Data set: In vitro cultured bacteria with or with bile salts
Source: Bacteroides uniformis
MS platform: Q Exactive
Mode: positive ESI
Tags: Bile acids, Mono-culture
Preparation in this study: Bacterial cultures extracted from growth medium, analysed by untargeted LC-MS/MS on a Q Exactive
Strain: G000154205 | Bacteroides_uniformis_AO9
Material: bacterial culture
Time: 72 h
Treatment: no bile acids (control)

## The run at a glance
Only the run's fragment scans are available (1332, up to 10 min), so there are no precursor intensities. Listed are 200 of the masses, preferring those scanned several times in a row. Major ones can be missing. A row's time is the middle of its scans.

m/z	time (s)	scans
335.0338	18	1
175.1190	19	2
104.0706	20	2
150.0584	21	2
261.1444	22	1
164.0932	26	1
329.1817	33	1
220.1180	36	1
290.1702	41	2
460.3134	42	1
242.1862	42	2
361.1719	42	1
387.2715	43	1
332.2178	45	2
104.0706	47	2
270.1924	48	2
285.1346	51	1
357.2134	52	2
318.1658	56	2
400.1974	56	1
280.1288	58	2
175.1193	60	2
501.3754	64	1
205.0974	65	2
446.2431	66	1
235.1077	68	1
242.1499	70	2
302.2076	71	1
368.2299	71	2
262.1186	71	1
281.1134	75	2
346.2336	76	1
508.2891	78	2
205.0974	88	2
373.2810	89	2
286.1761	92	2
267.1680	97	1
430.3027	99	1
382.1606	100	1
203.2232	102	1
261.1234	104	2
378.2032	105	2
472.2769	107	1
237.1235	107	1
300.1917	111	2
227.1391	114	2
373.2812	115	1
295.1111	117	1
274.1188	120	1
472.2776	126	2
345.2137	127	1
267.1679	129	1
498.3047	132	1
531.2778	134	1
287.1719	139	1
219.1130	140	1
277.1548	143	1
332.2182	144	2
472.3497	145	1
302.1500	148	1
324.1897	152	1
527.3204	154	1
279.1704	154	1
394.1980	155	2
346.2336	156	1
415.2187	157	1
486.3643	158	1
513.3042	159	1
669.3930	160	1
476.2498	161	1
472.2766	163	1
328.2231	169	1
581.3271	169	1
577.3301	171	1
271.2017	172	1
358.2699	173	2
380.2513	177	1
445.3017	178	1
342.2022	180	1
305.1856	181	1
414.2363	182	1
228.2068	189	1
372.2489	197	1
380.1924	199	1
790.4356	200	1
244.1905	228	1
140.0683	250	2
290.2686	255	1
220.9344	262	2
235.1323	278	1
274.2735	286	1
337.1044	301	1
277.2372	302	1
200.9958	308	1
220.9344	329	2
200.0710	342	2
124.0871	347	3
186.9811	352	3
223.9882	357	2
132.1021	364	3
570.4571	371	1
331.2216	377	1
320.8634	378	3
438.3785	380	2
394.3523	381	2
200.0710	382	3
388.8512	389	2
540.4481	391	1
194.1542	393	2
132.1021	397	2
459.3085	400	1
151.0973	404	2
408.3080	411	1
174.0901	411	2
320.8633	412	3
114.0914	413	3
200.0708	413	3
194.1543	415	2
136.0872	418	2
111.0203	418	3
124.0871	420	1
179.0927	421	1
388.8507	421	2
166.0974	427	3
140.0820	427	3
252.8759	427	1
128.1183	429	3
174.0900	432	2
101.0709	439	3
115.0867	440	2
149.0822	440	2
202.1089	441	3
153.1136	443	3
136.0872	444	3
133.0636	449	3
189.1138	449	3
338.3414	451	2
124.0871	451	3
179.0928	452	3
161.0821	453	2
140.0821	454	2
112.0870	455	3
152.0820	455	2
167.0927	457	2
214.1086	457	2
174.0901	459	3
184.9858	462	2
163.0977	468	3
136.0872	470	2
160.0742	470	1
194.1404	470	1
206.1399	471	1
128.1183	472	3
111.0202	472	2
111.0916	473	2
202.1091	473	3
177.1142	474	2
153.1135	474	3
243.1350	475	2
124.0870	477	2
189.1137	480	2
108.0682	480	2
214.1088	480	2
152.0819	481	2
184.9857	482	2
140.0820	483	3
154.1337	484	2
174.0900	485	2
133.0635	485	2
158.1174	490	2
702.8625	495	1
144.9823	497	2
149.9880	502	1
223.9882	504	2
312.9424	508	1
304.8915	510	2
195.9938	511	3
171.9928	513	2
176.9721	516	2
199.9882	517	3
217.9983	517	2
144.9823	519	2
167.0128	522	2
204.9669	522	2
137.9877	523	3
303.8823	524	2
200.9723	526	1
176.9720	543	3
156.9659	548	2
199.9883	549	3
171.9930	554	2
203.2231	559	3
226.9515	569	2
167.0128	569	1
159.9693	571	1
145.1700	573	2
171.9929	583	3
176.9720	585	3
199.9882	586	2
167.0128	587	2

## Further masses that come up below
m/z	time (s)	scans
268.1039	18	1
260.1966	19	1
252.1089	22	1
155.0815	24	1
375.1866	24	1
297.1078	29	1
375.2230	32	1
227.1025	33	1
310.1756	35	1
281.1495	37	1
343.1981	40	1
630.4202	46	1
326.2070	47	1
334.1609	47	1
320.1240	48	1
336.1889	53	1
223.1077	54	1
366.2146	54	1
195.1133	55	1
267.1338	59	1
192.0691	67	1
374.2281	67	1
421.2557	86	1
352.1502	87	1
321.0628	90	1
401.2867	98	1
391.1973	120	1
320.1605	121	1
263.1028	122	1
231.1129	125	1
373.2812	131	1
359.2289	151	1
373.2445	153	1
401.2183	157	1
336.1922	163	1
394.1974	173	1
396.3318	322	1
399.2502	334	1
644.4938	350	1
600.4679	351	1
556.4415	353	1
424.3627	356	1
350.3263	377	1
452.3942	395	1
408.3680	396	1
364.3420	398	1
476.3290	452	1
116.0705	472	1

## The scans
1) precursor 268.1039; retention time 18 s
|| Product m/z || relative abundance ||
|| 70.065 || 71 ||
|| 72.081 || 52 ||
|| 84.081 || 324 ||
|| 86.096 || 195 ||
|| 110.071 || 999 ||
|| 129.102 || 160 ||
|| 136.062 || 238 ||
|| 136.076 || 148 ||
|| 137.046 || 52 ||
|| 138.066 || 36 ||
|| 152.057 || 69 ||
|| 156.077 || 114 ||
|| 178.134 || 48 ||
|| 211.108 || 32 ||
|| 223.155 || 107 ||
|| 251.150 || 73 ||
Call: [M+H]+ of C10H13N5O4; best candidate, uncertain: Adenosine, Nc1ncnc2c1ncn2C1OC(CO)C(O)C1O. Estimated probability 0.64. Likely class: Purine nucleosides. A better scan would help confirm this.
Possible structures for C10H13N5O4 [M+H]+ (probability): Adenosine, Nc1ncnc2c1ncn2C1OC(CO)C(O)C1O: 64%; something else: 36%
Peaks: m/z 156.077 C6H10N3O2+; m/z 152.057 C5H6N5O+; m/z 137.046 C5H5N4O+; m/z 136.076 C8H10NO+; m/z 136.062 C5H6N5+; m/z 110.071 C5H8N3+; m/z 84.081 C5H10N+; m/z 72.081 C4H10N+; m/z 70.065 C4H8N+

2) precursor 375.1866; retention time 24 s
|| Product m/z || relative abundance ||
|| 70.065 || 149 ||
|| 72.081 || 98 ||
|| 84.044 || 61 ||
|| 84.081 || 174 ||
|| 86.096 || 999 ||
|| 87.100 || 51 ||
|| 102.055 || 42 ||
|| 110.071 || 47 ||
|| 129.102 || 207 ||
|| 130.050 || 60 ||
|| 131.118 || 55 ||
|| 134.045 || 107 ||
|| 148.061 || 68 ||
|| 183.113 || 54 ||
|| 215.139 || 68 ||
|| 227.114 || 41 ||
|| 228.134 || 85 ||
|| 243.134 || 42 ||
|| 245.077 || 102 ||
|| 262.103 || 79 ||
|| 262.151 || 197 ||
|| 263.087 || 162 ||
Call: [M+H]+ of C15H26N4O7; a weak lead is Ile-Glu-Asn, CCC(C)C(N)C(=O)NC(CCC(=O)O)C(=O)NC(CC(N)=O)C(=O)O or something close to it. Estimated probability 0.51.
Peaks: m/z 263.087 C9H15N2O7+; m/z 262.103 C9H16N3O6+; m/z 245.077 C9H13N2O6+; m/z 243.134 C11H19N2O4+; m/z 228.134 C10H18N3O3+; m/z 215.139 C10H19N2O3+; m/z 183.113 C9H15N2O2+; m/z 148.061 C5H10NO4+; m/z 134.045 C4H8NO4+; m/z 131.118 C6H15N2O+; m/z 130.050 C5H8NO3+; m/z 129.102 C6H13N2O+; m/z 110.071 C5H8N3+; m/z 102.055 C4H8NO2+; m/z 86.096 C5H12N+; m/z 84.081 C5H10N+; m/z 84.044 C4H6NO+; m/z 72.081 C4H10N+; m/z 70.065 C4H8N+

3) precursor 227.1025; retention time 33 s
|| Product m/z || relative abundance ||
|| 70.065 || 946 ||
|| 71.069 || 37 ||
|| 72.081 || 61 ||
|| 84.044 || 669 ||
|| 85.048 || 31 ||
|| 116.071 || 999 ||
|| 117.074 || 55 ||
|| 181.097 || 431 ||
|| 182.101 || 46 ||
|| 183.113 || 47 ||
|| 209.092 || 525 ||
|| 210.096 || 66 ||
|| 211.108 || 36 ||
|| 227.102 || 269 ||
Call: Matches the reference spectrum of PyroGlu-Pro. Formula C10H14N2O4, ion [M+H]+, structure O=C1CCC(C(=O)N2CCCC2C(=O)O)N1. Belongs to Organic acids and derivatives > Carboxylic acids and derivatives.
Peaks: m/z 227.102 precursor; m/z 209.092 C10H13N2O3+ loss of H2O; m/z 183.113 C9H15N2O2+ loss of CO2; m/z 181.097 C9H13N2O2+ loss of CH2O2; m/z 116.071 C5H10NO2+; m/z 84.044 C4H6NO+ (piece *C1CCC(=O)N1); m/z 72.081 C4H10N+; m/z 70.065 C4H8N+ pyrrolinium (proline/pyrrolidine immonium)

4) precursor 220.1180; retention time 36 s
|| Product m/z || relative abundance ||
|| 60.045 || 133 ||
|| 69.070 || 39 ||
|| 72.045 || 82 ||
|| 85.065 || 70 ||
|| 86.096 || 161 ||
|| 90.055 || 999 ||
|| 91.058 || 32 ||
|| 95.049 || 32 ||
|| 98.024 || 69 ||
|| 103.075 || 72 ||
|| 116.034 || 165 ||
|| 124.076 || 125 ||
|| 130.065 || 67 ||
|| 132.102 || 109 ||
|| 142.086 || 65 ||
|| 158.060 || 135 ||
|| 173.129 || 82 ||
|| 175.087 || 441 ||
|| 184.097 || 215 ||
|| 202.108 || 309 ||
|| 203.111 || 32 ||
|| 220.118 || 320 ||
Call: C9H17NO5, seen as [M+H]+; assigned to pantothenic acid, CC(C)(CO)C(O)C(=O)NCCC(=O)O. Estimated probability 0.95.
Possible structures for C9H17NO5 [M+H]+ (probability): pantothenic acid, CC(C)(CO)C(O)C(=O)NCCC(=O)O: 95%; something else: 5%
Peaks: m/z 220.118 precursor; m/z 202.108 C9H16NO4+ loss of H2O; m/z 184.097 C9H14NO3+ loss of 2 H2O; m/z 142.086 C7H12NO2+ loss of C2H6O3; m/z 132.102 C6H14NO2+ loss of C3H4O3; m/z 130.065 C9H8N+; m/z 124.076 C7H10NO+; m/z 116.034 C4H6NO3+ (piece *C(=O)NCCC(=O)O); m/z 103.075 C5H11O2+ (piece *C(O)C(C)(C)CO); m/z 98.024 C4H4NO2+; m/z 90.055 C3H8NO2+; m/z 86.096 C5H12N+; m/z 85.065 C5H9O+; m/z 72.045 C3H6NO+; m/z 60.045 C2H6NO+

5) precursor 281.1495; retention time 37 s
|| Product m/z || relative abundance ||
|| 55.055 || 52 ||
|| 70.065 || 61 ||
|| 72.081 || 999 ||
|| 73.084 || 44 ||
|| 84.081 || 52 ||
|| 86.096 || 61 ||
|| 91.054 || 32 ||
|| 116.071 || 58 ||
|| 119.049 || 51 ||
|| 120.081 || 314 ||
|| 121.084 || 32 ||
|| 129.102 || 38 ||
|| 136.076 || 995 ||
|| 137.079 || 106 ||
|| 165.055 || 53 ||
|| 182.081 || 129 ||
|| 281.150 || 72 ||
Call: [M+H]+ of C14H20N2O4; a weak lead is Val-Tyr, CC(C)C(N)C(=O)NC(Cc1ccc(O)cc1)C(=O)O or something close to it. Estimated probability 0.68. Likely class: Carboxylic acids and derivatives.
Possible structures for C14H20N2O4 [M+H]+ (probability): Val-Tyr, CC(C)C(N)C(=O)NC(Cc1ccc(O)cc1)C(=O)O: 22%; Tyrosyl-Valine, CC(C)C(NC(=O)C(N)Cc1ccc(O)cc1)C(=O)O: 5%; something else: 73%
Peaks: m/z 281.150 precursor; m/z 182.081 C9H12NO3+ loss of C5H9NO; m/z 165.055 C9H9O3+; m/z 136.076 C8H10NO+; m/z 120.081 C8H10N+; m/z 119.049 C8H7O+; m/z 116.071 C5H10NO2+; m/z 86.096 C5H12N+; m/z 84.081 C5H10N+; m/z 72.081 C4H10N+; m/z 70.065 C4H8N+; m/z 55.055 C4H7+

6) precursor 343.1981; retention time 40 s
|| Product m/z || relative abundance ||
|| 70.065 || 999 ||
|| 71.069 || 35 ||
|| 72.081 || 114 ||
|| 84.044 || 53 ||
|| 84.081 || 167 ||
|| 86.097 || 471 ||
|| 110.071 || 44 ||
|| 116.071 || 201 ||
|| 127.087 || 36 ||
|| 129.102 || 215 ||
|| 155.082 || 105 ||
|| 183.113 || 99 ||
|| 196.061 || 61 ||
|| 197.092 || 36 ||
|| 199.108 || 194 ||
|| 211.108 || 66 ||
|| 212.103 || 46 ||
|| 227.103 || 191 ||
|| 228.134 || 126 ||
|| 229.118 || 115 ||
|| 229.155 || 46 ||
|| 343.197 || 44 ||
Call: [M+H]+ of C15H26N4O5; a weak lead is Leu-Asn-Pro, CC(C)CC(N)C(=O)NC(CC(N)=O)C(=O)N1CCCC1C(=O)O or something close to it. Estimated probability 0.51.
Possible structures for C15H26N4O5 [M+H]+ (probability): Leu-Asn-Pro, CC(C)CC(N)C(=O)NC(CC(N)=O)C(=O)N1CCCC1C(=O)O: 38%; Ile-Asn-Pro, CCC(C)C(N)C(=O)NC(CC(N)=O)C(=O)N1CCCC1C(=O)O: 7%; something else: 55%
Peaks: m/z 343.197 precursor; m/z 229.155 C11H21N2O3+; m/z 229.118 C10H17N2O4+; m/z 228.134 C10H18N3O3+; m/z 227.103 C10H15N2O4+; m/z 212.103 C9H14N3O3+; m/z 211.108 C10H15N2O3+; m/z 199.108 C9H15N2O3+; m/z 196.061 C9H10NO4+; m/z 183.113 C9H15N2O2+; m/z 155.082 C7H11N2O2+; m/z 129.102 C6H13N2O+; m/z 116.071 C5H10NO2+; m/z 110.071 C5H8N3+; m/z 86.097 C5H12N+; m/z 84.081 C5H10N+; m/z 84.044 C4H6NO+; m/z 72.081 C4H10N+; m/z 70.065 C4H8N+

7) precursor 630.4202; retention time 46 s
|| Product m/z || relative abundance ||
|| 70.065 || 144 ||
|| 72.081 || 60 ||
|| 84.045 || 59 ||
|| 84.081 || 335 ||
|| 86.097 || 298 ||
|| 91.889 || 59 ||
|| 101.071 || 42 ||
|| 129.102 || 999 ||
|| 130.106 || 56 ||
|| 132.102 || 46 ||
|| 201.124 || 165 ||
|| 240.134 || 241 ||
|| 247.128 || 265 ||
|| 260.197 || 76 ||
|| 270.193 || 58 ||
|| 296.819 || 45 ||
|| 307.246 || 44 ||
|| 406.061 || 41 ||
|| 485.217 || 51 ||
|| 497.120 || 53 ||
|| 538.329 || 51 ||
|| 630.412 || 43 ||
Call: [M+H]+ of C29H55N7O8; a weak lead is CC(C)CC(N)C(=O)NC(CCCCN)C(=O)NC(CCC(=O)O)C(=O)NC(CCCCN)C(=O)NC(CC(C)C)C(=O)O or something close to it. Estimated probability 0.52.
Peaks: m/z 630.412 precursor; m/z 307.246 C12H31N6O3+; m/z 270.193 C12H24N5O2+; m/z 260.197 C12H26N3O3+; m/z 247.128 C10H19N2O5+; m/z 240.134 C11H18N3O3+; m/z 201.124 C9H17N2O3+; m/z 132.102 C6H14NO2+; m/z 129.102 C6H13N2O+; m/z 101.071 C4H9N2O+; m/z 86.097 C5H12N+; m/z 84.081 C5H10N+; m/z 84.045 C4H6NO+; m/z 72.081 C4H10N+; m/z 70.065 C4H8N+

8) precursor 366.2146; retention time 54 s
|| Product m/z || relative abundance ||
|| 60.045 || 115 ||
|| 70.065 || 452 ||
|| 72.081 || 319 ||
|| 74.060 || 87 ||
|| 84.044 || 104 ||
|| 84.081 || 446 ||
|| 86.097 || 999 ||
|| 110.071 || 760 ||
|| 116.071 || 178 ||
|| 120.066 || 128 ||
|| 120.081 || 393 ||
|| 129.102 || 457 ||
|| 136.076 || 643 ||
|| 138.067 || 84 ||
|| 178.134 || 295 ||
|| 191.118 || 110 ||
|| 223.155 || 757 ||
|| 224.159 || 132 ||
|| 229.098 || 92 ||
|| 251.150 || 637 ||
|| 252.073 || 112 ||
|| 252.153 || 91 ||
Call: [M+H]+ of C17H27N5O4; a weak lead is CC(C)CC(N)C(=O)NC(Cc1cnc[nH]1)C(=O)N1CCCC1C(=O)O or something close to it. Estimated probability 0.52.
Possible structures for C17H27N5O4 [M+H]+ (probability): CC(C)CC(N)C(=O)NC(Cc1cnc[nH]1)C(=O)N1CCCC1C(=O)O: 4%; CC(C)CC(NC(=O)C(N)Cc1cnc[nH]1)C(=O)N1CCCC1C(=O)O: 4%; CCC(C)C(NC(=O)C(N)Cc1cnc[nH]1)C(=O)N1CCCC1C(=O)O: 4%; something else: 88%
Peaks: m/z 252.073 C9H10N5O4+; m/z 251.150 C12H19N4O2+; m/z 223.155 C11H19N4O+; m/z 191.118 C11H15N2O+; m/z 178.134 C10H16N3+; m/z 138.067 C6H8N3O+; m/z 136.076 C8H10NO+; m/z 129.102 C6H13N2O+; m/z 120.081 C8H10N+; m/z 120.066 C4H10NO3+; m/z 116.071 C5H10NO2+; m/z 110.071 C5H8N3+; m/z 86.097 C5H12N+; m/z 84.081 C5H10N+; m/z 84.044 C4H6NO+; m/z 74.060 C3H8NO+; m/z 72.081 C4H10N+; m/z 70.065 C4H8N+; m/z 60.045 C2H6NO+

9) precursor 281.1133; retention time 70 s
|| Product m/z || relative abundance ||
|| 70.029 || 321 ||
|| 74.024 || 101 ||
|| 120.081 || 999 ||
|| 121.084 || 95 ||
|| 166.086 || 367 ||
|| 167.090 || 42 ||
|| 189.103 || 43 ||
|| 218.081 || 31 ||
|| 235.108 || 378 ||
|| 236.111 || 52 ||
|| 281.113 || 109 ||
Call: [M+H]+ of C13H16N2O5; best candidate, uncertain: beta-aspartyl-phenylalanine, NC(CC(=O)NC(Cc1ccccc1)C(=O)O)C(=O)O. Estimated probability 0.62.
Possible structures for C13H16N2O5 [M+H]+ (probability): beta-aspartyl-phenylalanine, NC(CC(=O)NC(Cc1ccccc1)C(=O)O)C(=O)O: 62%; Asp-Phe, NC(CC(=O)O)C(=O)NC(Cc1ccccc1)C(=O)O: 5%; something else: 33%
Peaks: m/z 281.113 precursor; m/z 235.108 C12H15N2O3+ loss of CH2O2; m/z 189.103 C11H13N2O+ loss of C2H4O4; m/z 166.086 C9H12NO2+; m/z 120.081 C8H10N+; m/z 74.024 C2H4NO2+; m/z 70.029 C3H4NO+

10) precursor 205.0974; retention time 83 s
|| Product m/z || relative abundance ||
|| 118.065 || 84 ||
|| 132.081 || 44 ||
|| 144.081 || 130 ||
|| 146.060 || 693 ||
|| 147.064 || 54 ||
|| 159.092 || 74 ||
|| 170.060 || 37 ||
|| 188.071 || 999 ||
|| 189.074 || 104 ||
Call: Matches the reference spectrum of Tryptophan. Formula C11H12N2O2, ion [M+H]+, structure c1cccc2[nH]cc(CC(N)C(=O)O)c12. The spectrum does not separate it from O=C(O)CNCc1c[nH]c2ccccc12.
Peaks: m/z 188.071 C11H10NO2+ loss of NH3; m/z 170.060 C11H8NO+ loss of H2O + NH3; m/z 159.092 C10H11N2+ loss of CH2O2; m/z 146.060 C9H8NO+ loss of C2H5NO; m/z 144.081 C10H10N+ loss of CH3NO2; m/z 132.081 C9H10N+ loss of C2H3NO2; m/z 118.065 C8H8N+ loss of C3H5NO2

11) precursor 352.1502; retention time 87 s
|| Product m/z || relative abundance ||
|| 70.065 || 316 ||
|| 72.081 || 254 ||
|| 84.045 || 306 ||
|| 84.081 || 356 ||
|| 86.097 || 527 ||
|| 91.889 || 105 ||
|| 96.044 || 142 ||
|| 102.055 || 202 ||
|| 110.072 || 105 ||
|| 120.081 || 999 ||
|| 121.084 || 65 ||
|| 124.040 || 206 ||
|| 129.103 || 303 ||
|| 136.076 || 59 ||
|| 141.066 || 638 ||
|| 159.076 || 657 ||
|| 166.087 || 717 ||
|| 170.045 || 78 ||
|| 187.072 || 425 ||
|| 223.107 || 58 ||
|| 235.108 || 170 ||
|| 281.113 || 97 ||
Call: [M+H]+ of C16H21N3O6; a weak lead is Ala-Asp-Phe, CC(N)C(=O)NC(CC(=O)O)C(=O)NC(Cc1ccccc1)C(=O)O or something close to it. Estimated probability 0.64.
Peaks: m/z 281.113 C13H17N2O5+ loss of C3H5NO; m/z 235.108 C12H15N2O3+; m/z 187.072 C7H11N2O4+; m/z 170.045 C7H8NO4+; m/z 166.087 C9H12NO2+; m/z 159.076 C6H11N2O3+; m/z 141.066 C6H9N2O2+; m/z 136.076 C8H10NO+; m/z 129.103 C6H13N2O+; m/z 124.040 C6H6NO2+; m/z 120.081 C8H10N+; m/z 110.072 C5H8N3+; m/z 102.055 C4H8NO2+; m/z 96.044 C5H6NO+; m/z 86.097 C5H12N+; m/z 84.081 C5H10N+; m/z 84.045 C4H6NO+; m/z 72.081 C4H10N+; m/z 70.065 C4H8N+

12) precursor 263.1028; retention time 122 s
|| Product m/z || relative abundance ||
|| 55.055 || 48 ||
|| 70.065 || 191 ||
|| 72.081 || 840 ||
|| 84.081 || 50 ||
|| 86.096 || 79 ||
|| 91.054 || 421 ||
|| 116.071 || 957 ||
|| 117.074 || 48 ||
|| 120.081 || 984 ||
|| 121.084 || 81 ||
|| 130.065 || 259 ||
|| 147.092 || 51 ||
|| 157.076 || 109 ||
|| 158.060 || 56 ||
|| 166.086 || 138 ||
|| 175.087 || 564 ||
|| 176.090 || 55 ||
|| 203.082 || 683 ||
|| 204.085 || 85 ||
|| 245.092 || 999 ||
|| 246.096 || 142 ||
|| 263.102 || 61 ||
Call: [M+H]+ of C13H14N2O4; a weak lead is O=C(O)CC1NC(=O)C(Cc2ccccc2)NC1=O or something close to it. Estimated probability 0.66.
Peaks: m/z 263.102 precursor; m/z 245.092 C13H13N2O3+ loss of H2O; m/z 203.082 C11H11N2O2+ loss of C2H4O2; m/z 175.087 C10H11N2O+ loss of C3H4O3; m/z 166.086 C9H12NO2+ loss of C4H3NO2; m/z 158.060 C10H8NO+; m/z 157.076 C10H9N2+; m/z 147.092 C9H11N2+; m/z 130.065 C9H8N+; m/z 120.081 C8H10N+; m/z 116.071 C5H10NO2+; m/z 91.054 C7H7+; m/z 84.081 C5H10N+; m/z 72.081 C4H10N+; m/z 70.065 C4H8N+; m/z 55.055 C4H7+

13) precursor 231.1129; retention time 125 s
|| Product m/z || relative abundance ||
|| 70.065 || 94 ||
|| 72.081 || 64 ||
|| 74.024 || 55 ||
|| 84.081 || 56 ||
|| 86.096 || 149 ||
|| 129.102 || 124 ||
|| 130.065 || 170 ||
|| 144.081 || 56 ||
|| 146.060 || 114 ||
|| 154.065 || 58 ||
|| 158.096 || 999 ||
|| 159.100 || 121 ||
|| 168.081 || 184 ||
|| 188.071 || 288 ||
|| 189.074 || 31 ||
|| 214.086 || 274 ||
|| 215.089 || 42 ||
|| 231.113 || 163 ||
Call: [M+H]+, C13H14N2O2, CC1NC(C(=O)O)Cc2c1[nH]c1ccccc21, Tetrahydroharman-3-carboxylic acid [level 2]. Compound class: Alkaloids and derivatives > Harmala alkaloids.
Peaks: m/z 231.113 precursor; m/z 214.086 C13H12NO2+ loss of NH3; m/z 188.071 C11H10NO2+ loss of C2H5N; m/z 168.081 C12H10N+ loss of CH5NO2; m/z 158.096 C11H12N+ loss of C2H3NO2; m/z 154.065 C11H8N+ loss of C2H7NO2; m/z 146.060 C9H8NO+ loss of C4H7NO; m/z 144.081 C10H10N+ loss of C3H5NO2; m/z 130.065 C9H8N+ indolylmethyl (quinolinium); m/z 74.024 C2H4NO2+

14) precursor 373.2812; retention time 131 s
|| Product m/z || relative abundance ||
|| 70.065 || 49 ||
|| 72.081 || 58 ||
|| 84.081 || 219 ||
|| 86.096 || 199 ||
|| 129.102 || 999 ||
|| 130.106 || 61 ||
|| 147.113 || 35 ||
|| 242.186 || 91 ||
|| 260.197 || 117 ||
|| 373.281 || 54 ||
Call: [M+H]+ of C18H36N4O4; a weak lead is Lys-Ile-Leu, CCC(C)C(NC(=O)C(N)CCCCN)C(=O)NC(CC(C)C)C(=O)O or something close to it. Estimated probability 0.52.
Peaks: m/z 373.281 precursor; m/z 260.197 C12H26N3O3+; m/z 242.186 C12H24N3O2+; m/z 129.102 C6H13N2O+; m/z 86.096 C5H12N+; m/z 84.081 C5H10N+; m/z 72.081 C4H10N+; m/z 70.065 C4H8N+

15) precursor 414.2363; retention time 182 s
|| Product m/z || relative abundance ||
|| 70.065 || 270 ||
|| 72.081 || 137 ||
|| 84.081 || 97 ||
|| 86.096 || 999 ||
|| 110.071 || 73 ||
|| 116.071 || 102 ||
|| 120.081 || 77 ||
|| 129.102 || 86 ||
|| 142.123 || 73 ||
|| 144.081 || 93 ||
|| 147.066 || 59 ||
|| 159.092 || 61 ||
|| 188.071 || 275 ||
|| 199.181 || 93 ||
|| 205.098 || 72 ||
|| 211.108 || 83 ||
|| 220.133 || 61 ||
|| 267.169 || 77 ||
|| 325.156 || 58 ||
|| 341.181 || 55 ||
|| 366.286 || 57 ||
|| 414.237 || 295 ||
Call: [M+Na]+ of C21H33N3O4; a weak lead is Leu-Phe-Ile, CCC(C)C(NC(=O)C(Cc1ccccc1)NC(=O)C(N)CC(C)C)C(=O)O or something close to it. Another ion of the same compound would help confirm this. Estimated probability 0.52.
Peaks: m/z 414.237 precursor; m/z 267.169 C12H24N2NaO3+; m/z 220.133 C13H18NO2+; m/z 211.108 C10H15N2O3+; m/z 205.098 C11H13N2O2+; m/z 199.181 C11H23N2O+; m/z 188.071 C11H10NO2+; m/z 159.092 C10H11N2+; m/z 147.066 C6H11O4+; m/z 144.081 C10H10N+; m/z 142.123 C8H16NO+; m/z 129.102 C6H13N2O+; m/z 120.081 C8H10N+; m/z 116.071 C5H10NO2+; m/z 110.071 C5H8N3+; m/z 86.096 C5H12N+; m/z 84.081 C5H10N+; m/z 72.081 C4H10N+; m/z 70.065 C4H8N+

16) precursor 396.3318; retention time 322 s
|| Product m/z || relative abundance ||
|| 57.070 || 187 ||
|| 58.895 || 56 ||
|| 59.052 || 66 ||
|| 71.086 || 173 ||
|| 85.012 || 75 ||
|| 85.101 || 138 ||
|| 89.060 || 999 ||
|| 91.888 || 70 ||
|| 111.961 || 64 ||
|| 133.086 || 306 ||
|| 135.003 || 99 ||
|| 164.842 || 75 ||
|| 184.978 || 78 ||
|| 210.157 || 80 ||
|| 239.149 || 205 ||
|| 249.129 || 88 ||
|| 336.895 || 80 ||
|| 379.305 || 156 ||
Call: [M+NH4]+ of C20H42O6; a weak lead is 2-[2-[2-[2-(2-decoxyethoxy)ethoxy]ethoxy]ethoxy]ethanol, CCCCCCCCCCOCCOCCOCCOCCOCCO or something close to it. Estimated probability 0.63. Likely class: Organooxygen compounds.
Peaks: m/z 379.305 C20H43O6+ loss of NH3; m/z 239.149 C10H23O6+; m/z 133.086 C6H13O3+; m/z 89.060 C4H9O2+; m/z 85.101 C6H13+; m/z 71.086 C5H11+; m/z 57.070 C4H9+

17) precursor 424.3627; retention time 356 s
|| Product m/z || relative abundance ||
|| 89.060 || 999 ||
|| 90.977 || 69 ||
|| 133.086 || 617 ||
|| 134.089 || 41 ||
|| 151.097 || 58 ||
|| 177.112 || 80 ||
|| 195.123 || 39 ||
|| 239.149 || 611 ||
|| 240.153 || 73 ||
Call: [M+NH4]+ of C22H46O6; probably Laureth-5, CCCCCCCCCCCCOCCOCCOCCOCCOCCO or a near isomer. Estimated probability 0.78. Likely class: Organooxygen compounds.
Possible structures for C22H46O6 [M+NH4]+ (probability): Laureth-5, CCCCCCCCCCCCOCCOCCOCCOCCOCCO: 49%; CCCCCCCCCCC(C)OCCOCCOCCOCCOCCO: 17%; CCCCCCCCCC(CC)OCCOCCOCCOCCOCCO: 9%; CCCCCCCC(CCCC)OCCOCCOCCOCCOCCO: 4%; something else: 21%
Peaks: m/z 239.149 C10H23O6+; m/z 151.097 C6H15O4+

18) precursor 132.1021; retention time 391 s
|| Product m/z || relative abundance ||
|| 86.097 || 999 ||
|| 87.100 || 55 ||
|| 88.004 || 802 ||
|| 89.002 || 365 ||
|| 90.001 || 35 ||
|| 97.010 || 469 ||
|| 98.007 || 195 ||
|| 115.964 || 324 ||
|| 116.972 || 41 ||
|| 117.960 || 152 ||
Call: [M+H]+ of C6H13NO2; a weak lead is Leucine, CC(C)CC(N)C(=O)O or something close to it. Some main peaks are unassigned, so the spectrum may be mixed.

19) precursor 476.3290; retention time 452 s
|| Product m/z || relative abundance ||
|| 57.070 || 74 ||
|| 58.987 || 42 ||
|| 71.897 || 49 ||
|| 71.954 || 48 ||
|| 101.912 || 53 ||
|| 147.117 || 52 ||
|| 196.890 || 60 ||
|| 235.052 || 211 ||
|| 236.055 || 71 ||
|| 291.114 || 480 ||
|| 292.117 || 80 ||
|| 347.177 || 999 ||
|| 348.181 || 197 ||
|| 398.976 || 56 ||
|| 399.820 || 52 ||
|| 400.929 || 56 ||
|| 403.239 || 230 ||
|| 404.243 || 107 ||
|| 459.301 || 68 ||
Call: [M+NH4]+ of C28H43O3P; best candidate, uncertain: bis(2,4-ditert-butylphenyl) hydrogen phosphite, CC(C)(C)c1ccc(OP(O)Oc2ccc(C(C)(C)C)cc2C(C)(C)C)c(C(C)(C)C)c1. Estimated probability 0.58. Likely class: Benzene and substituted derivatives.
Possible structures for C28H43O3P [M+NH4]+ (probability): bis(2,4-ditert-butylphenyl) hydrogen phosphite, CC(C)(C)c1ccc(OP(O)Oc2ccc(C(C)(C)C)cc2C(C)(C)C)c(C(C)(C)C)c1: 58%; something else: 42%
Peaks: m/z 459.301 C28H44O3P+ loss of NH3; m/z 403.239 C24H36O3P+ loss of C4H11N; m/z 347.177 C20H28O3P+; m/z 291.114 C16H20O3P+; m/z 235.052 C12H12O3P+; m/z 147.117 C11H15+; m/z 57.070 C4H9+

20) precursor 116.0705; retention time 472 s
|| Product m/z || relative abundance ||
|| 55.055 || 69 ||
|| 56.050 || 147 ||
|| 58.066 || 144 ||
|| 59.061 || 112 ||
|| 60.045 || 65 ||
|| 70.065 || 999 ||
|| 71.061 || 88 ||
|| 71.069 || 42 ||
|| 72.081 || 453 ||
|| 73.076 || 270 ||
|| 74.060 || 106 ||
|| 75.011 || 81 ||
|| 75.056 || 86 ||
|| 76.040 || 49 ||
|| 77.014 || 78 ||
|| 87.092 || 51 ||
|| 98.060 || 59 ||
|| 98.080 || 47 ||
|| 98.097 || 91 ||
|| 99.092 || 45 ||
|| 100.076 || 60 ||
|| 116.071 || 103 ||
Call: [M+H]+ of C5H9NO2, probably Proline, O=C(O)C1CCCN1. Estimated probability 0.71.
Possible structures for C5H9NO2 [M+H]+ (probability): Proline, O=C(O)C1CCCN1: 71%; 2-(prop-1-enylamino)acetic acid, CC=CNCC(=O)O: 5%; something else: 24%
Peaks: m/z 116.071 precursor; m/z 98.060 C5H8NO+ loss of H2O; m/z 76.040 C2H6NO2+ loss of C3H4; m/z 74.060 C3H8NO+ loss of C2H2O; m/z 72.081 C4H10N+ loss of CO2; m/z 70.065 C4H8N+ pyrrolinium (proline/pyrrolidine immonium); m/z 60.045 C2H6NO+ loss of C3H4O; m/z 58.066 C3H8N+ loss of C2H2O2; m/z 56.050 C3H6N+ loss of C2H4O2; m/z 55.055 C4H7+ loss of CH3NO2

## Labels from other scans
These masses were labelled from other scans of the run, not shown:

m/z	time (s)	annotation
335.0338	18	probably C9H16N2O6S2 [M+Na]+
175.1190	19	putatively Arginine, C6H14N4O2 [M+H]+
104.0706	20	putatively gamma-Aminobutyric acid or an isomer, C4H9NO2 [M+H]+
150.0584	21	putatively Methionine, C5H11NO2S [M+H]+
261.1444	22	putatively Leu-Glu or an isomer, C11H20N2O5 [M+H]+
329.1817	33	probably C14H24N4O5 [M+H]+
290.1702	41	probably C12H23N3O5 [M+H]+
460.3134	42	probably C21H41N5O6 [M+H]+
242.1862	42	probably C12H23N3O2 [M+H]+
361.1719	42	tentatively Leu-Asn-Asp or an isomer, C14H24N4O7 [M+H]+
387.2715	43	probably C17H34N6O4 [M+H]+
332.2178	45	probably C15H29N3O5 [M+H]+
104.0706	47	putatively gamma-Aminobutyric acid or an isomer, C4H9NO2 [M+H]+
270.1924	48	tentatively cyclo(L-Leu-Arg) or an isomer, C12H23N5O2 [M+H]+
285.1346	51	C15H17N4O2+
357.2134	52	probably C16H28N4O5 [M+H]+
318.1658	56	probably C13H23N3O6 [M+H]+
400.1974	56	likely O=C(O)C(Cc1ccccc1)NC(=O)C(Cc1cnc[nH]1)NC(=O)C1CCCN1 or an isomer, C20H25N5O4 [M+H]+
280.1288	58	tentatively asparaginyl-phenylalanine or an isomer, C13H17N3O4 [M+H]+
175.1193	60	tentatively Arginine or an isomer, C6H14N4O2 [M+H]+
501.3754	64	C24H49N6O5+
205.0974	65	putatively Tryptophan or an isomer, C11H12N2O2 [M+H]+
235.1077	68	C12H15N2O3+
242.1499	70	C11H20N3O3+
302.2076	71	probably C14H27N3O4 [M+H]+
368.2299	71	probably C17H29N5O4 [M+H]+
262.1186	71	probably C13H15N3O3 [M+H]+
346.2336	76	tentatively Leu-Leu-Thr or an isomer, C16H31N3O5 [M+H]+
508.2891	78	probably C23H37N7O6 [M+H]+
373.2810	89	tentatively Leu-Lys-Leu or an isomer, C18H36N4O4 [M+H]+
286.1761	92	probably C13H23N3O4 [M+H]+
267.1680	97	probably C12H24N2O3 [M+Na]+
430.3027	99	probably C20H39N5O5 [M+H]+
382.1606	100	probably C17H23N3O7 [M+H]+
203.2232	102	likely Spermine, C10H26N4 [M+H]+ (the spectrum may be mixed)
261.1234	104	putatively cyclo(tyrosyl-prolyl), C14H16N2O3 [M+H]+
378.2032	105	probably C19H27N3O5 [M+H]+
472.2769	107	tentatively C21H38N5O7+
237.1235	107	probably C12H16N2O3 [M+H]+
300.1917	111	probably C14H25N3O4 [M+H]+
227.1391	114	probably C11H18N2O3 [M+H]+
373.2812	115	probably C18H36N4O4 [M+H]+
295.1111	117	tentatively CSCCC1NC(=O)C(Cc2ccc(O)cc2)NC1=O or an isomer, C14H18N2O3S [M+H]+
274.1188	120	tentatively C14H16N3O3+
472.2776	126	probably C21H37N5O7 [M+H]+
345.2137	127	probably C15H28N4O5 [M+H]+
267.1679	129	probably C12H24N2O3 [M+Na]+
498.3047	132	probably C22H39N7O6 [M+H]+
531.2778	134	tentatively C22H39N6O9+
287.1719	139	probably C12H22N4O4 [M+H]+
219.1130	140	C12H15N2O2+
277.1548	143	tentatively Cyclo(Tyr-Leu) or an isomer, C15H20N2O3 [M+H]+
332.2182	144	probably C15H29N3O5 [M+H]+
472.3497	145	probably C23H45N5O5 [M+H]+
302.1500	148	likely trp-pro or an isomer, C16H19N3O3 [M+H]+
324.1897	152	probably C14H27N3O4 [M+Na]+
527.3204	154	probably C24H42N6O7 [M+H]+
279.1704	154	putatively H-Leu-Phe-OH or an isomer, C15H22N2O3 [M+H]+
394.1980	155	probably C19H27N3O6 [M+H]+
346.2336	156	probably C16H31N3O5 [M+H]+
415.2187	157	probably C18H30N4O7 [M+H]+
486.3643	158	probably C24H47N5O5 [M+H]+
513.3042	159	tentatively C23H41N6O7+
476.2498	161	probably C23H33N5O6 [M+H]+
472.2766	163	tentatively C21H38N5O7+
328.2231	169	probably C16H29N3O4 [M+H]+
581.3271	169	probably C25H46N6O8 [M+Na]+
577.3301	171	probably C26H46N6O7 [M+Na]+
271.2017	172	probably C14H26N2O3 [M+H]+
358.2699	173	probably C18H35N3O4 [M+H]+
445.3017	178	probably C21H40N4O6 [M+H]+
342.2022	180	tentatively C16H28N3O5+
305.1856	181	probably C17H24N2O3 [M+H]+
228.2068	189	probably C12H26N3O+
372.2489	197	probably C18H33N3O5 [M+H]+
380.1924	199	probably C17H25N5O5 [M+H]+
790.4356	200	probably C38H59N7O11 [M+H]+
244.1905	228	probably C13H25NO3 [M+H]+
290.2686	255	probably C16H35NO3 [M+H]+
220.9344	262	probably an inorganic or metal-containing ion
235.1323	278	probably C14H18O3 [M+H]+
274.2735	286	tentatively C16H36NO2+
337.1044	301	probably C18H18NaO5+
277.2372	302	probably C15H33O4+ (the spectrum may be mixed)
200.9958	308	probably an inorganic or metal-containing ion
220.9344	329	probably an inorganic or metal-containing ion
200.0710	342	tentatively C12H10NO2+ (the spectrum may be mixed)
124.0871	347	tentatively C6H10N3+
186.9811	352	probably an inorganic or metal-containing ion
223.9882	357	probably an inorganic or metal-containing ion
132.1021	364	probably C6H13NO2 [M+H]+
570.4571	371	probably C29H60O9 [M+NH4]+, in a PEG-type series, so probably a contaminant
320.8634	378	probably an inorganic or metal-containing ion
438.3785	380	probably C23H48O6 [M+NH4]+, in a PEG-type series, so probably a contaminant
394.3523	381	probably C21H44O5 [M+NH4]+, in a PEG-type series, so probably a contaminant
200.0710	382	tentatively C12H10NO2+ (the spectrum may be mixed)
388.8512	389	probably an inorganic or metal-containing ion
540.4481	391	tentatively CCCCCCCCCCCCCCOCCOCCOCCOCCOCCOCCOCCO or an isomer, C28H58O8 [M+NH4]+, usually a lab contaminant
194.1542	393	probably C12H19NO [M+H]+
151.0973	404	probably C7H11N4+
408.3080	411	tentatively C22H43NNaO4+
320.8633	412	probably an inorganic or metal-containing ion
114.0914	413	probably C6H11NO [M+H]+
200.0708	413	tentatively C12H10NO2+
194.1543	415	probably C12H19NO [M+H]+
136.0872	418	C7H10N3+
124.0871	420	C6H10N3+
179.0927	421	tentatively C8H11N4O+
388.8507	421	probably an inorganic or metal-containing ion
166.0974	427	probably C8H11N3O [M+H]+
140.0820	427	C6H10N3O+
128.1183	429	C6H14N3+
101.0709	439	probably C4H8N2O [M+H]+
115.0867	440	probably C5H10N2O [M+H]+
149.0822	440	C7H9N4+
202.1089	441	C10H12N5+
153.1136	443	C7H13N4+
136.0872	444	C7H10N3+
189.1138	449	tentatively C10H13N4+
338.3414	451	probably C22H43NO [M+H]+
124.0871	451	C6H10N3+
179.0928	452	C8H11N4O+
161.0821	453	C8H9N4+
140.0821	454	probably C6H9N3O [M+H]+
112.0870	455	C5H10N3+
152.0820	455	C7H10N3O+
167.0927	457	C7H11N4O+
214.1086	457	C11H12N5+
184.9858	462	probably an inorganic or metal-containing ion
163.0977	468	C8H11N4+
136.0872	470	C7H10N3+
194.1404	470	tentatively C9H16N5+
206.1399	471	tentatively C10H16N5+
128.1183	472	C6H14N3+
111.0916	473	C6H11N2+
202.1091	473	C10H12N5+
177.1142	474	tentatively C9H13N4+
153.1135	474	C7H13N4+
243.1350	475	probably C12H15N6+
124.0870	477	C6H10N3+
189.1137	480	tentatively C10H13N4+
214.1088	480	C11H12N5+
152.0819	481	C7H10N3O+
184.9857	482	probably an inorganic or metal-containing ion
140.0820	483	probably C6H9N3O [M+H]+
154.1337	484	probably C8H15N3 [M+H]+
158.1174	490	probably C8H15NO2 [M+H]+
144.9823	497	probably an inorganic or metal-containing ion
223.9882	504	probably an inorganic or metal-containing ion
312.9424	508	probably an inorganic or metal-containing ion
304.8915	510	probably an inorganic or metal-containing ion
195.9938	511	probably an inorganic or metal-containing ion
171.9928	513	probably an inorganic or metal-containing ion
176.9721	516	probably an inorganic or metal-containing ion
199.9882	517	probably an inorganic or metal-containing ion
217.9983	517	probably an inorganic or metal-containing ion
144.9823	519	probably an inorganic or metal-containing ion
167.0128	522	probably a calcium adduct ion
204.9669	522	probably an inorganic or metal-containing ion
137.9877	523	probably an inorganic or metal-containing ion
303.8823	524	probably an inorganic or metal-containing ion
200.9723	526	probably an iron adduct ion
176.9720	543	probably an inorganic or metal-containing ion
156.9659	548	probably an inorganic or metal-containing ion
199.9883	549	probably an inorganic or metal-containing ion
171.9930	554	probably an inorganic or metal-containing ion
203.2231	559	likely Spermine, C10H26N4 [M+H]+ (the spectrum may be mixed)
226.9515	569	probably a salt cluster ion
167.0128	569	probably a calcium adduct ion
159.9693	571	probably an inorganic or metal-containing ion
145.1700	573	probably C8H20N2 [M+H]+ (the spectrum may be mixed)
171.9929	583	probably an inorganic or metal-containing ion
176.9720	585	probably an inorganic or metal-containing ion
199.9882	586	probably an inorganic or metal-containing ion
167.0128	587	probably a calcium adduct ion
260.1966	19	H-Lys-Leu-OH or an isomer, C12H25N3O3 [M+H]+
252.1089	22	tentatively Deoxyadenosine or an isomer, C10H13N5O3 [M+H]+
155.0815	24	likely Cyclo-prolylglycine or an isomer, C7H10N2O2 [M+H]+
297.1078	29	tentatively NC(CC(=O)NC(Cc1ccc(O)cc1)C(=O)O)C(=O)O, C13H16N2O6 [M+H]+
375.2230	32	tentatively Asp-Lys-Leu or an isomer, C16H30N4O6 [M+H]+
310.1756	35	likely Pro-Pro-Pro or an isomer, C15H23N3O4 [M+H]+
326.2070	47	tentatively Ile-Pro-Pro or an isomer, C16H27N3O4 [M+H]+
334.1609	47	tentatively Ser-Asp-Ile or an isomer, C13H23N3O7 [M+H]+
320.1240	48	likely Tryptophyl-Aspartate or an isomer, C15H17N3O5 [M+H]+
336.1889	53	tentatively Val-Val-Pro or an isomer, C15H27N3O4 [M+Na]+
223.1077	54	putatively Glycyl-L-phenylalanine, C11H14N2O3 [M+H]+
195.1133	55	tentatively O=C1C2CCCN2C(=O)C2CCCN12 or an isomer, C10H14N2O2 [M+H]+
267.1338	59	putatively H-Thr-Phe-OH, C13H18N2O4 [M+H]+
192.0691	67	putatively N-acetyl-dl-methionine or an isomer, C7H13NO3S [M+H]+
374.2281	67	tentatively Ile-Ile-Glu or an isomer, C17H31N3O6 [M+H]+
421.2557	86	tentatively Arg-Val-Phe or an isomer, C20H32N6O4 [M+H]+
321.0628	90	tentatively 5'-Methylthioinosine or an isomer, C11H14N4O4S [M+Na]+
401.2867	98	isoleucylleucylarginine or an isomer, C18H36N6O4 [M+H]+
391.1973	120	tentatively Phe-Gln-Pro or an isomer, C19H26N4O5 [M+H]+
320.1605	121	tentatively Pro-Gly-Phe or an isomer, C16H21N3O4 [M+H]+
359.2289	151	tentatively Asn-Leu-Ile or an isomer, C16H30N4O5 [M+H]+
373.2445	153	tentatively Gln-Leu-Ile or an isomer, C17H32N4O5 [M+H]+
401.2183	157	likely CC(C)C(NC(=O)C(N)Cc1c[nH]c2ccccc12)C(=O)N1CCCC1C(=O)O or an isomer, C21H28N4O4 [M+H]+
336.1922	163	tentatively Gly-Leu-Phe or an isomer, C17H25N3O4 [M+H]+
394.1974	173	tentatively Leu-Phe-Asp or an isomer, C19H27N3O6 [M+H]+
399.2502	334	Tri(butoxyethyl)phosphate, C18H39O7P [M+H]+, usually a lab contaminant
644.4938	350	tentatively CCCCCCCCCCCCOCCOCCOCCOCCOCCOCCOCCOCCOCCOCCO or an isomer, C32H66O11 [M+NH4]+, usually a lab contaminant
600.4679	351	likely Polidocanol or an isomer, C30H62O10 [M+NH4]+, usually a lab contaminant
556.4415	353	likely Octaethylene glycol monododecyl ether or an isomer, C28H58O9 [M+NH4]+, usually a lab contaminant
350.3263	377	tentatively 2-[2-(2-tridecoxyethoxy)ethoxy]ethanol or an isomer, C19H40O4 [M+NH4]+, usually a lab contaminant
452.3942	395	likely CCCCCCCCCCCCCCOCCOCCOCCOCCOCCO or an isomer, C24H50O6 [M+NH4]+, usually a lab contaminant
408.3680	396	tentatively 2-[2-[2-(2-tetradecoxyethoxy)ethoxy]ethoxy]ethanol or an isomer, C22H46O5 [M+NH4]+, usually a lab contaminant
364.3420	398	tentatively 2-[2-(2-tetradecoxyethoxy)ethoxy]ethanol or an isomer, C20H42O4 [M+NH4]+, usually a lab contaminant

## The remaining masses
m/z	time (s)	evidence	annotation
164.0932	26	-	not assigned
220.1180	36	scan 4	pantothenic acid, C9H17NO5 [M+H]+
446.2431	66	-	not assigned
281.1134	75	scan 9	tentatively beta-aspartyl-phenylalanine, C13H16N2O5 [M+H]+
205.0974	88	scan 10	putatively Tryptophan or an isomer, C11H12N2O2 [M+H]+
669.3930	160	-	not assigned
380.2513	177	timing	probably [M+Na]+ of the molecule that gives 358.2699 (C18H35N3O4)
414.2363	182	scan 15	tentatively Leu-Phe-Ile or an isomer, C21H33N3O4 [M+Na]+
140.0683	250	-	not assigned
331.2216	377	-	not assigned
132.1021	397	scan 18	tentatively Leucine or an isomer, C6H13NO2 [M+H]+ (the spectrum may be mixed)
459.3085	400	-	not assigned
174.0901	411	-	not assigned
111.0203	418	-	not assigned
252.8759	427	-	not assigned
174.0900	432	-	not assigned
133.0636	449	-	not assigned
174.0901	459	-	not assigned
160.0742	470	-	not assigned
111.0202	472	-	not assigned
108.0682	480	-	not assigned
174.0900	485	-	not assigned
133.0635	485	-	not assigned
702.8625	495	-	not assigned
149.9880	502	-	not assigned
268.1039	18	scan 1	tentatively Adenosine, C10H13N5O4 [M+H]+
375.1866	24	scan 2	tentatively Ile-Glu-Asn or an isomer, C15H26N4O7 [M+H]+
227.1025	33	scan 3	putatively PyroGlu-Pro, C10H14N2O4 [M+H]+
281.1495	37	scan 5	tentatively Val-Tyr or an isomer, C14H20N2O4 [M+H]+
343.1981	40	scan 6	tentatively Leu-Asn-Pro or an isomer, C15H26N4O5 [M+H]+
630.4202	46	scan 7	tentatively CC(C)CC(N)C(=O)NC(CCCCN)C(=O)NC(CCC(=O)O)C(=O)NC(CCCCN)C(=O)NC(CC(C)C)C(=O)O or an isomer, C29H55N7O8 [M+H]+
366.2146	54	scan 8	tentatively CC(C)CC(N)C(=O)NC(Cc1cnc[nH]1)C(=O)N1CCCC1C(=O)O or an isomer, C17H27N5O4 [M+H]+
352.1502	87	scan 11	tentatively Ala-Asp-Phe or an isomer, C16H21N3O6 [M+H]+
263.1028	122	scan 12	tentatively O=C(O)CC1NC(=O)C(Cc2ccccc2)NC1=O or an isomer, C13H14N2O4 [M+H]+
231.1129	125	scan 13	putatively Tetrahydroharman-3-carboxylic acid, C13H14N2O2 [M+H]+
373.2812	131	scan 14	tentatively Lys-Ile-Leu or an isomer, C18H36N4O4 [M+H]+
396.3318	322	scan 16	tentatively 2-[2-[2-[2-(2-decoxyethoxy)ethoxy]ethoxy]ethoxy]ethanol or an isomer, C20H42O6 [M+NH4]+, usually a lab contaminant
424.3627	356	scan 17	likely Laureth-5 or an isomer, C22H46O6 [M+NH4]+, usually a lab contaminant
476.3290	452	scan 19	tentatively bis(2,4-ditert-butylphenyl) hydrogen phosphite, C28H43O3P [M+NH4]+, usually a lab contaminant
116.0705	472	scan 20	likely Proline, C5H9NO2 [M+H]+

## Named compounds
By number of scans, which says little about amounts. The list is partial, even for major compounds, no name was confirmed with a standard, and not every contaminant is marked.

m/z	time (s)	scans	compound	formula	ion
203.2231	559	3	likely Spermine (the spectrum may be mixed)	C10H26N4	[M+H]+
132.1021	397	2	tentatively Leucine or an isomer (the spectrum may be mixed)	C6H13NO2	[M+H]+
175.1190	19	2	putatively Arginine	C6H14N4O2	[M+H]+
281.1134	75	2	tentatively beta-aspartyl-phenylalanine	C13H16N2O5	[M+H]+
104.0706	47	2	putatively gamma-Aminobutyric acid or an isomer	C4H9NO2	[M+H]+
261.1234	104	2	putatively cyclo(tyrosyl-prolyl)	C14H16N2O3	[M+H]+
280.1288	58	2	tentatively asparaginyl-phenylalanine or an isomer	C13H17N3O4	[M+H]+
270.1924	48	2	tentatively cyclo(L-Leu-Arg) or an isomer	C12H23N5O2	[M+H]+
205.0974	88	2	putatively Tryptophan or an isomer	C11H12N2O2	[M+H]+
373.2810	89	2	tentatively Leu-Lys-Leu or an isomer	C18H36N4O4	[M+H]+
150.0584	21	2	putatively Methionine	C5H11NO2S	[M+H]+
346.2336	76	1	tentatively Leu-Leu-Thr or an isomer	C16H31N3O5	[M+H]+
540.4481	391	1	tentatively CCCCCCCCCCCCCCOCCOCCOCCOCCOCCOCCOCCO or an isomer, usually a lab contaminant	C28H58O8	[M+NH4]+
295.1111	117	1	tentatively CSCCC1NC(=O)C(Cc2ccc(O)cc2)NC1=O or an isomer	C14H18N2O3S	[M+H]+
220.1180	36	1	pantothenic acid	C9H17NO5	[M+H]+
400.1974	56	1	likely O=C(O)C(Cc1ccccc1)NC(=O)C(Cc1cnc[nH]1)NC(=O)C1CCCN1 or an isomer	C20H25N5O4	[M+H]+
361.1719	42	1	tentatively Leu-Asn-Asp or an isomer	C14H24N4O7	[M+H]+
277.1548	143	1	tentatively Cyclo(Tyr-Leu) or an isomer	C15H20N2O3	[M+H]+
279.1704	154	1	putatively H-Leu-Phe-OH or an isomer	C15H22N2O3	[M+H]+
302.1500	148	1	likely trp-pro or an isomer	C16H19N3O3	[M+H]+
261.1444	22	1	putatively Leu-Glu or an isomer	C11H20N2O5	[M+H]+
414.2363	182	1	tentatively Leu-Phe-Ile or an isomer	C21H33N3O4	[M+Na]+
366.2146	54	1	tentatively CC(C)CC(N)C(=O)NC(Cc1cnc[nH]1)C(=O)N1CCCC1C(=O)O or an isomer	C17H27N5O4	[M+H]+
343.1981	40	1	tentatively Leu-Asn-Pro or an isomer	C15H26N4O5	[M+H]+
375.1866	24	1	tentatively Ile-Glu-Asn or an isomer	C15H26N4O7	[M+H]+
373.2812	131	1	tentatively Lys-Ile-Leu or an isomer	C18H36N4O4	[M+H]+
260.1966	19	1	H-Lys-Leu-OH or an isomer	C12H25N3O3	[M+H]+
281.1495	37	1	tentatively Val-Tyr or an isomer	C14H20N2O4	[M+H]+
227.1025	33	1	putatively PyroGlu-Pro	C10H14N2O4	[M+H]+
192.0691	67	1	putatively N-acetyl-dl-methionine or an isomer	C7H13NO3S	[M+H]+
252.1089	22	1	tentatively Deoxyadenosine or an isomer	C10H13N5O3	[M+H]+
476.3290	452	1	tentatively bis(2,4-ditert-butylphenyl) hydrogen phosphite, usually a lab contaminant	C28H43O3P	[M+NH4]+
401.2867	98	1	isoleucylleucylarginine or an isomer	C18H36N6O4	[M+H]+
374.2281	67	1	tentatively Ile-Ile-Glu or an isomer	C17H31N3O6	[M+H]+
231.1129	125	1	putatively Tetrahydroharman-3-carboxylic acid	C13H14N2O2	[M+H]+
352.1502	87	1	tentatively Ala-Asp-Phe or an isomer	C16H21N3O6	[M+H]+
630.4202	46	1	tentatively CC(C)CC(N)C(=O)NC(CCCCN)C(=O)NC(CCC(=O)O)C(=O)NC(CCCCN)C(=O)NC(CC(C)C)C(=O)O or an isomer	C29H55N7O8	[M+H]+
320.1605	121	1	tentatively Pro-Gly-Phe or an isomer	C16H21N3O4	[M+H]+
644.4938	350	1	tentatively CCCCCCCCCCCCOCCOCCOCCOCCOCCOCCOCCOCCOCCOCCO or an isomer, usually a lab contaminant	C32H66O11	[M+NH4]+
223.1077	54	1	putatively Glycyl-L-phenylalanine	C11H14N2O3	[M+H]+
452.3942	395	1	likely CCCCCCCCCCCCCCOCCOCCOCCOCCOCCO or an isomer, usually a lab contaminant	C24H50O6	[M+NH4]+
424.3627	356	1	likely Laureth-5 or an isomer, usually a lab contaminant	C22H46O6	[M+NH4]+
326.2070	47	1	tentatively Ile-Pro-Pro or an isomer	C16H27N3O4	[M+H]+
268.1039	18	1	tentatively Adenosine	C10H13N5O4	[M+H]+
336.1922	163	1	tentatively Gly-Leu-Phe or an isomer	C17H25N3O4	[M+H]+
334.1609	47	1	tentatively Ser-Asp-Ile or an isomer	C13H23N3O7	[M+H]+
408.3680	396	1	tentatively 2-[2-[2-(2-tetradecoxyethoxy)ethoxy]ethoxy]ethanol or an isomer, usually a lab contaminant	C22H46O5	[M+NH4]+
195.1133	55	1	tentatively O=C1C2CCCN2C(=O)C2CCCN12 or an isomer	C10H14N2O2	[M+H]+
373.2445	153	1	tentatively Gln-Leu-Ile or an isomer	C17H32N4O5	[M+H]+
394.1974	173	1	tentatively Leu-Phe-Asp or an isomer	C19H27N3O6	[M+H]+
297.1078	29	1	tentatively NC(CC(=O)NC(Cc1ccc(O)cc1)C(=O)O)C(=O)O	C13H16N2O6	[M+H]+
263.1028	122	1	tentatively O=C(O)CC1NC(=O)C(Cc2ccccc2)NC1=O or an isomer	C13H14N2O4	[M+H]+
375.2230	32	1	tentatively Asp-Lys-Leu or an isomer	C16H30N4O6	[M+H]+
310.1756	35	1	likely Pro-Pro-Pro or an isomer	C15H23N3O4	[M+H]+
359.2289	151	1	tentatively Asn-Leu-Ile or an isomer	C16H30N4O5	[M+H]+
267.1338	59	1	putatively H-Thr-Phe-OH	C13H18N2O4	[M+H]+
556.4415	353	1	likely Octaethylene glycol monododecyl ether or an isomer, usually a lab contaminant	C28H58O9	[M+NH4]+
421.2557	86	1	tentatively Arg-Val-Phe or an isomer	C20H32N6O4	[M+H]+
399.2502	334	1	Tri(butoxyethyl)phosphate, usually a lab contaminant	C18H39O7P	[M+H]+
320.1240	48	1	likely Tryptophyl-Aspartate or an isomer	C15H17N3O5	[M+H]+
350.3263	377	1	tentatively 2-[2-(2-tridecoxyethoxy)ethoxy]ethanol or an isomer, usually a lab contaminant	C19H40O4	[M+NH4]+
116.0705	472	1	likely Proline	C5H9NO2	[M+H]+
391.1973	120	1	tentatively Phe-Gln-Pro or an isomer	C19H26N4O5	[M+H]+
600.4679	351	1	likely Polidocanol or an isomer, usually a lab contaminant	C30H62O10	[M+NH4]+
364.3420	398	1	tentatively 2-[2-(2-tetradecoxyethoxy)ethoxy]ethanol or an isomer, usually a lab contaminant	C20H42O4	[M+NH4]+
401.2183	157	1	likely CC(C)C(NC(=O)C(N)Cc1c[nH]c2ccccc12)C(=O)N1CCCC1C(=O)O or an isomer	C21H28N4O4	[M+H]+
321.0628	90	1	tentatively 5'-Methylthioinosine or an isomer	C11H14N4O4S	[M+Na]+
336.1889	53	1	tentatively Val-Val-Pro or an isomer	C15H27N3O4	[M+Na]+
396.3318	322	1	tentatively 2-[2-[2-[2-(2-decoxyethoxy)ethoxy]ethoxy]ethoxy]ethanol or an isomer, usually a lab contaminant	C20H42O6	[M+NH4]+
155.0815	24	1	likely Cyclo-prolylglycine or an isomer	C7H10N2O2	[M+H]+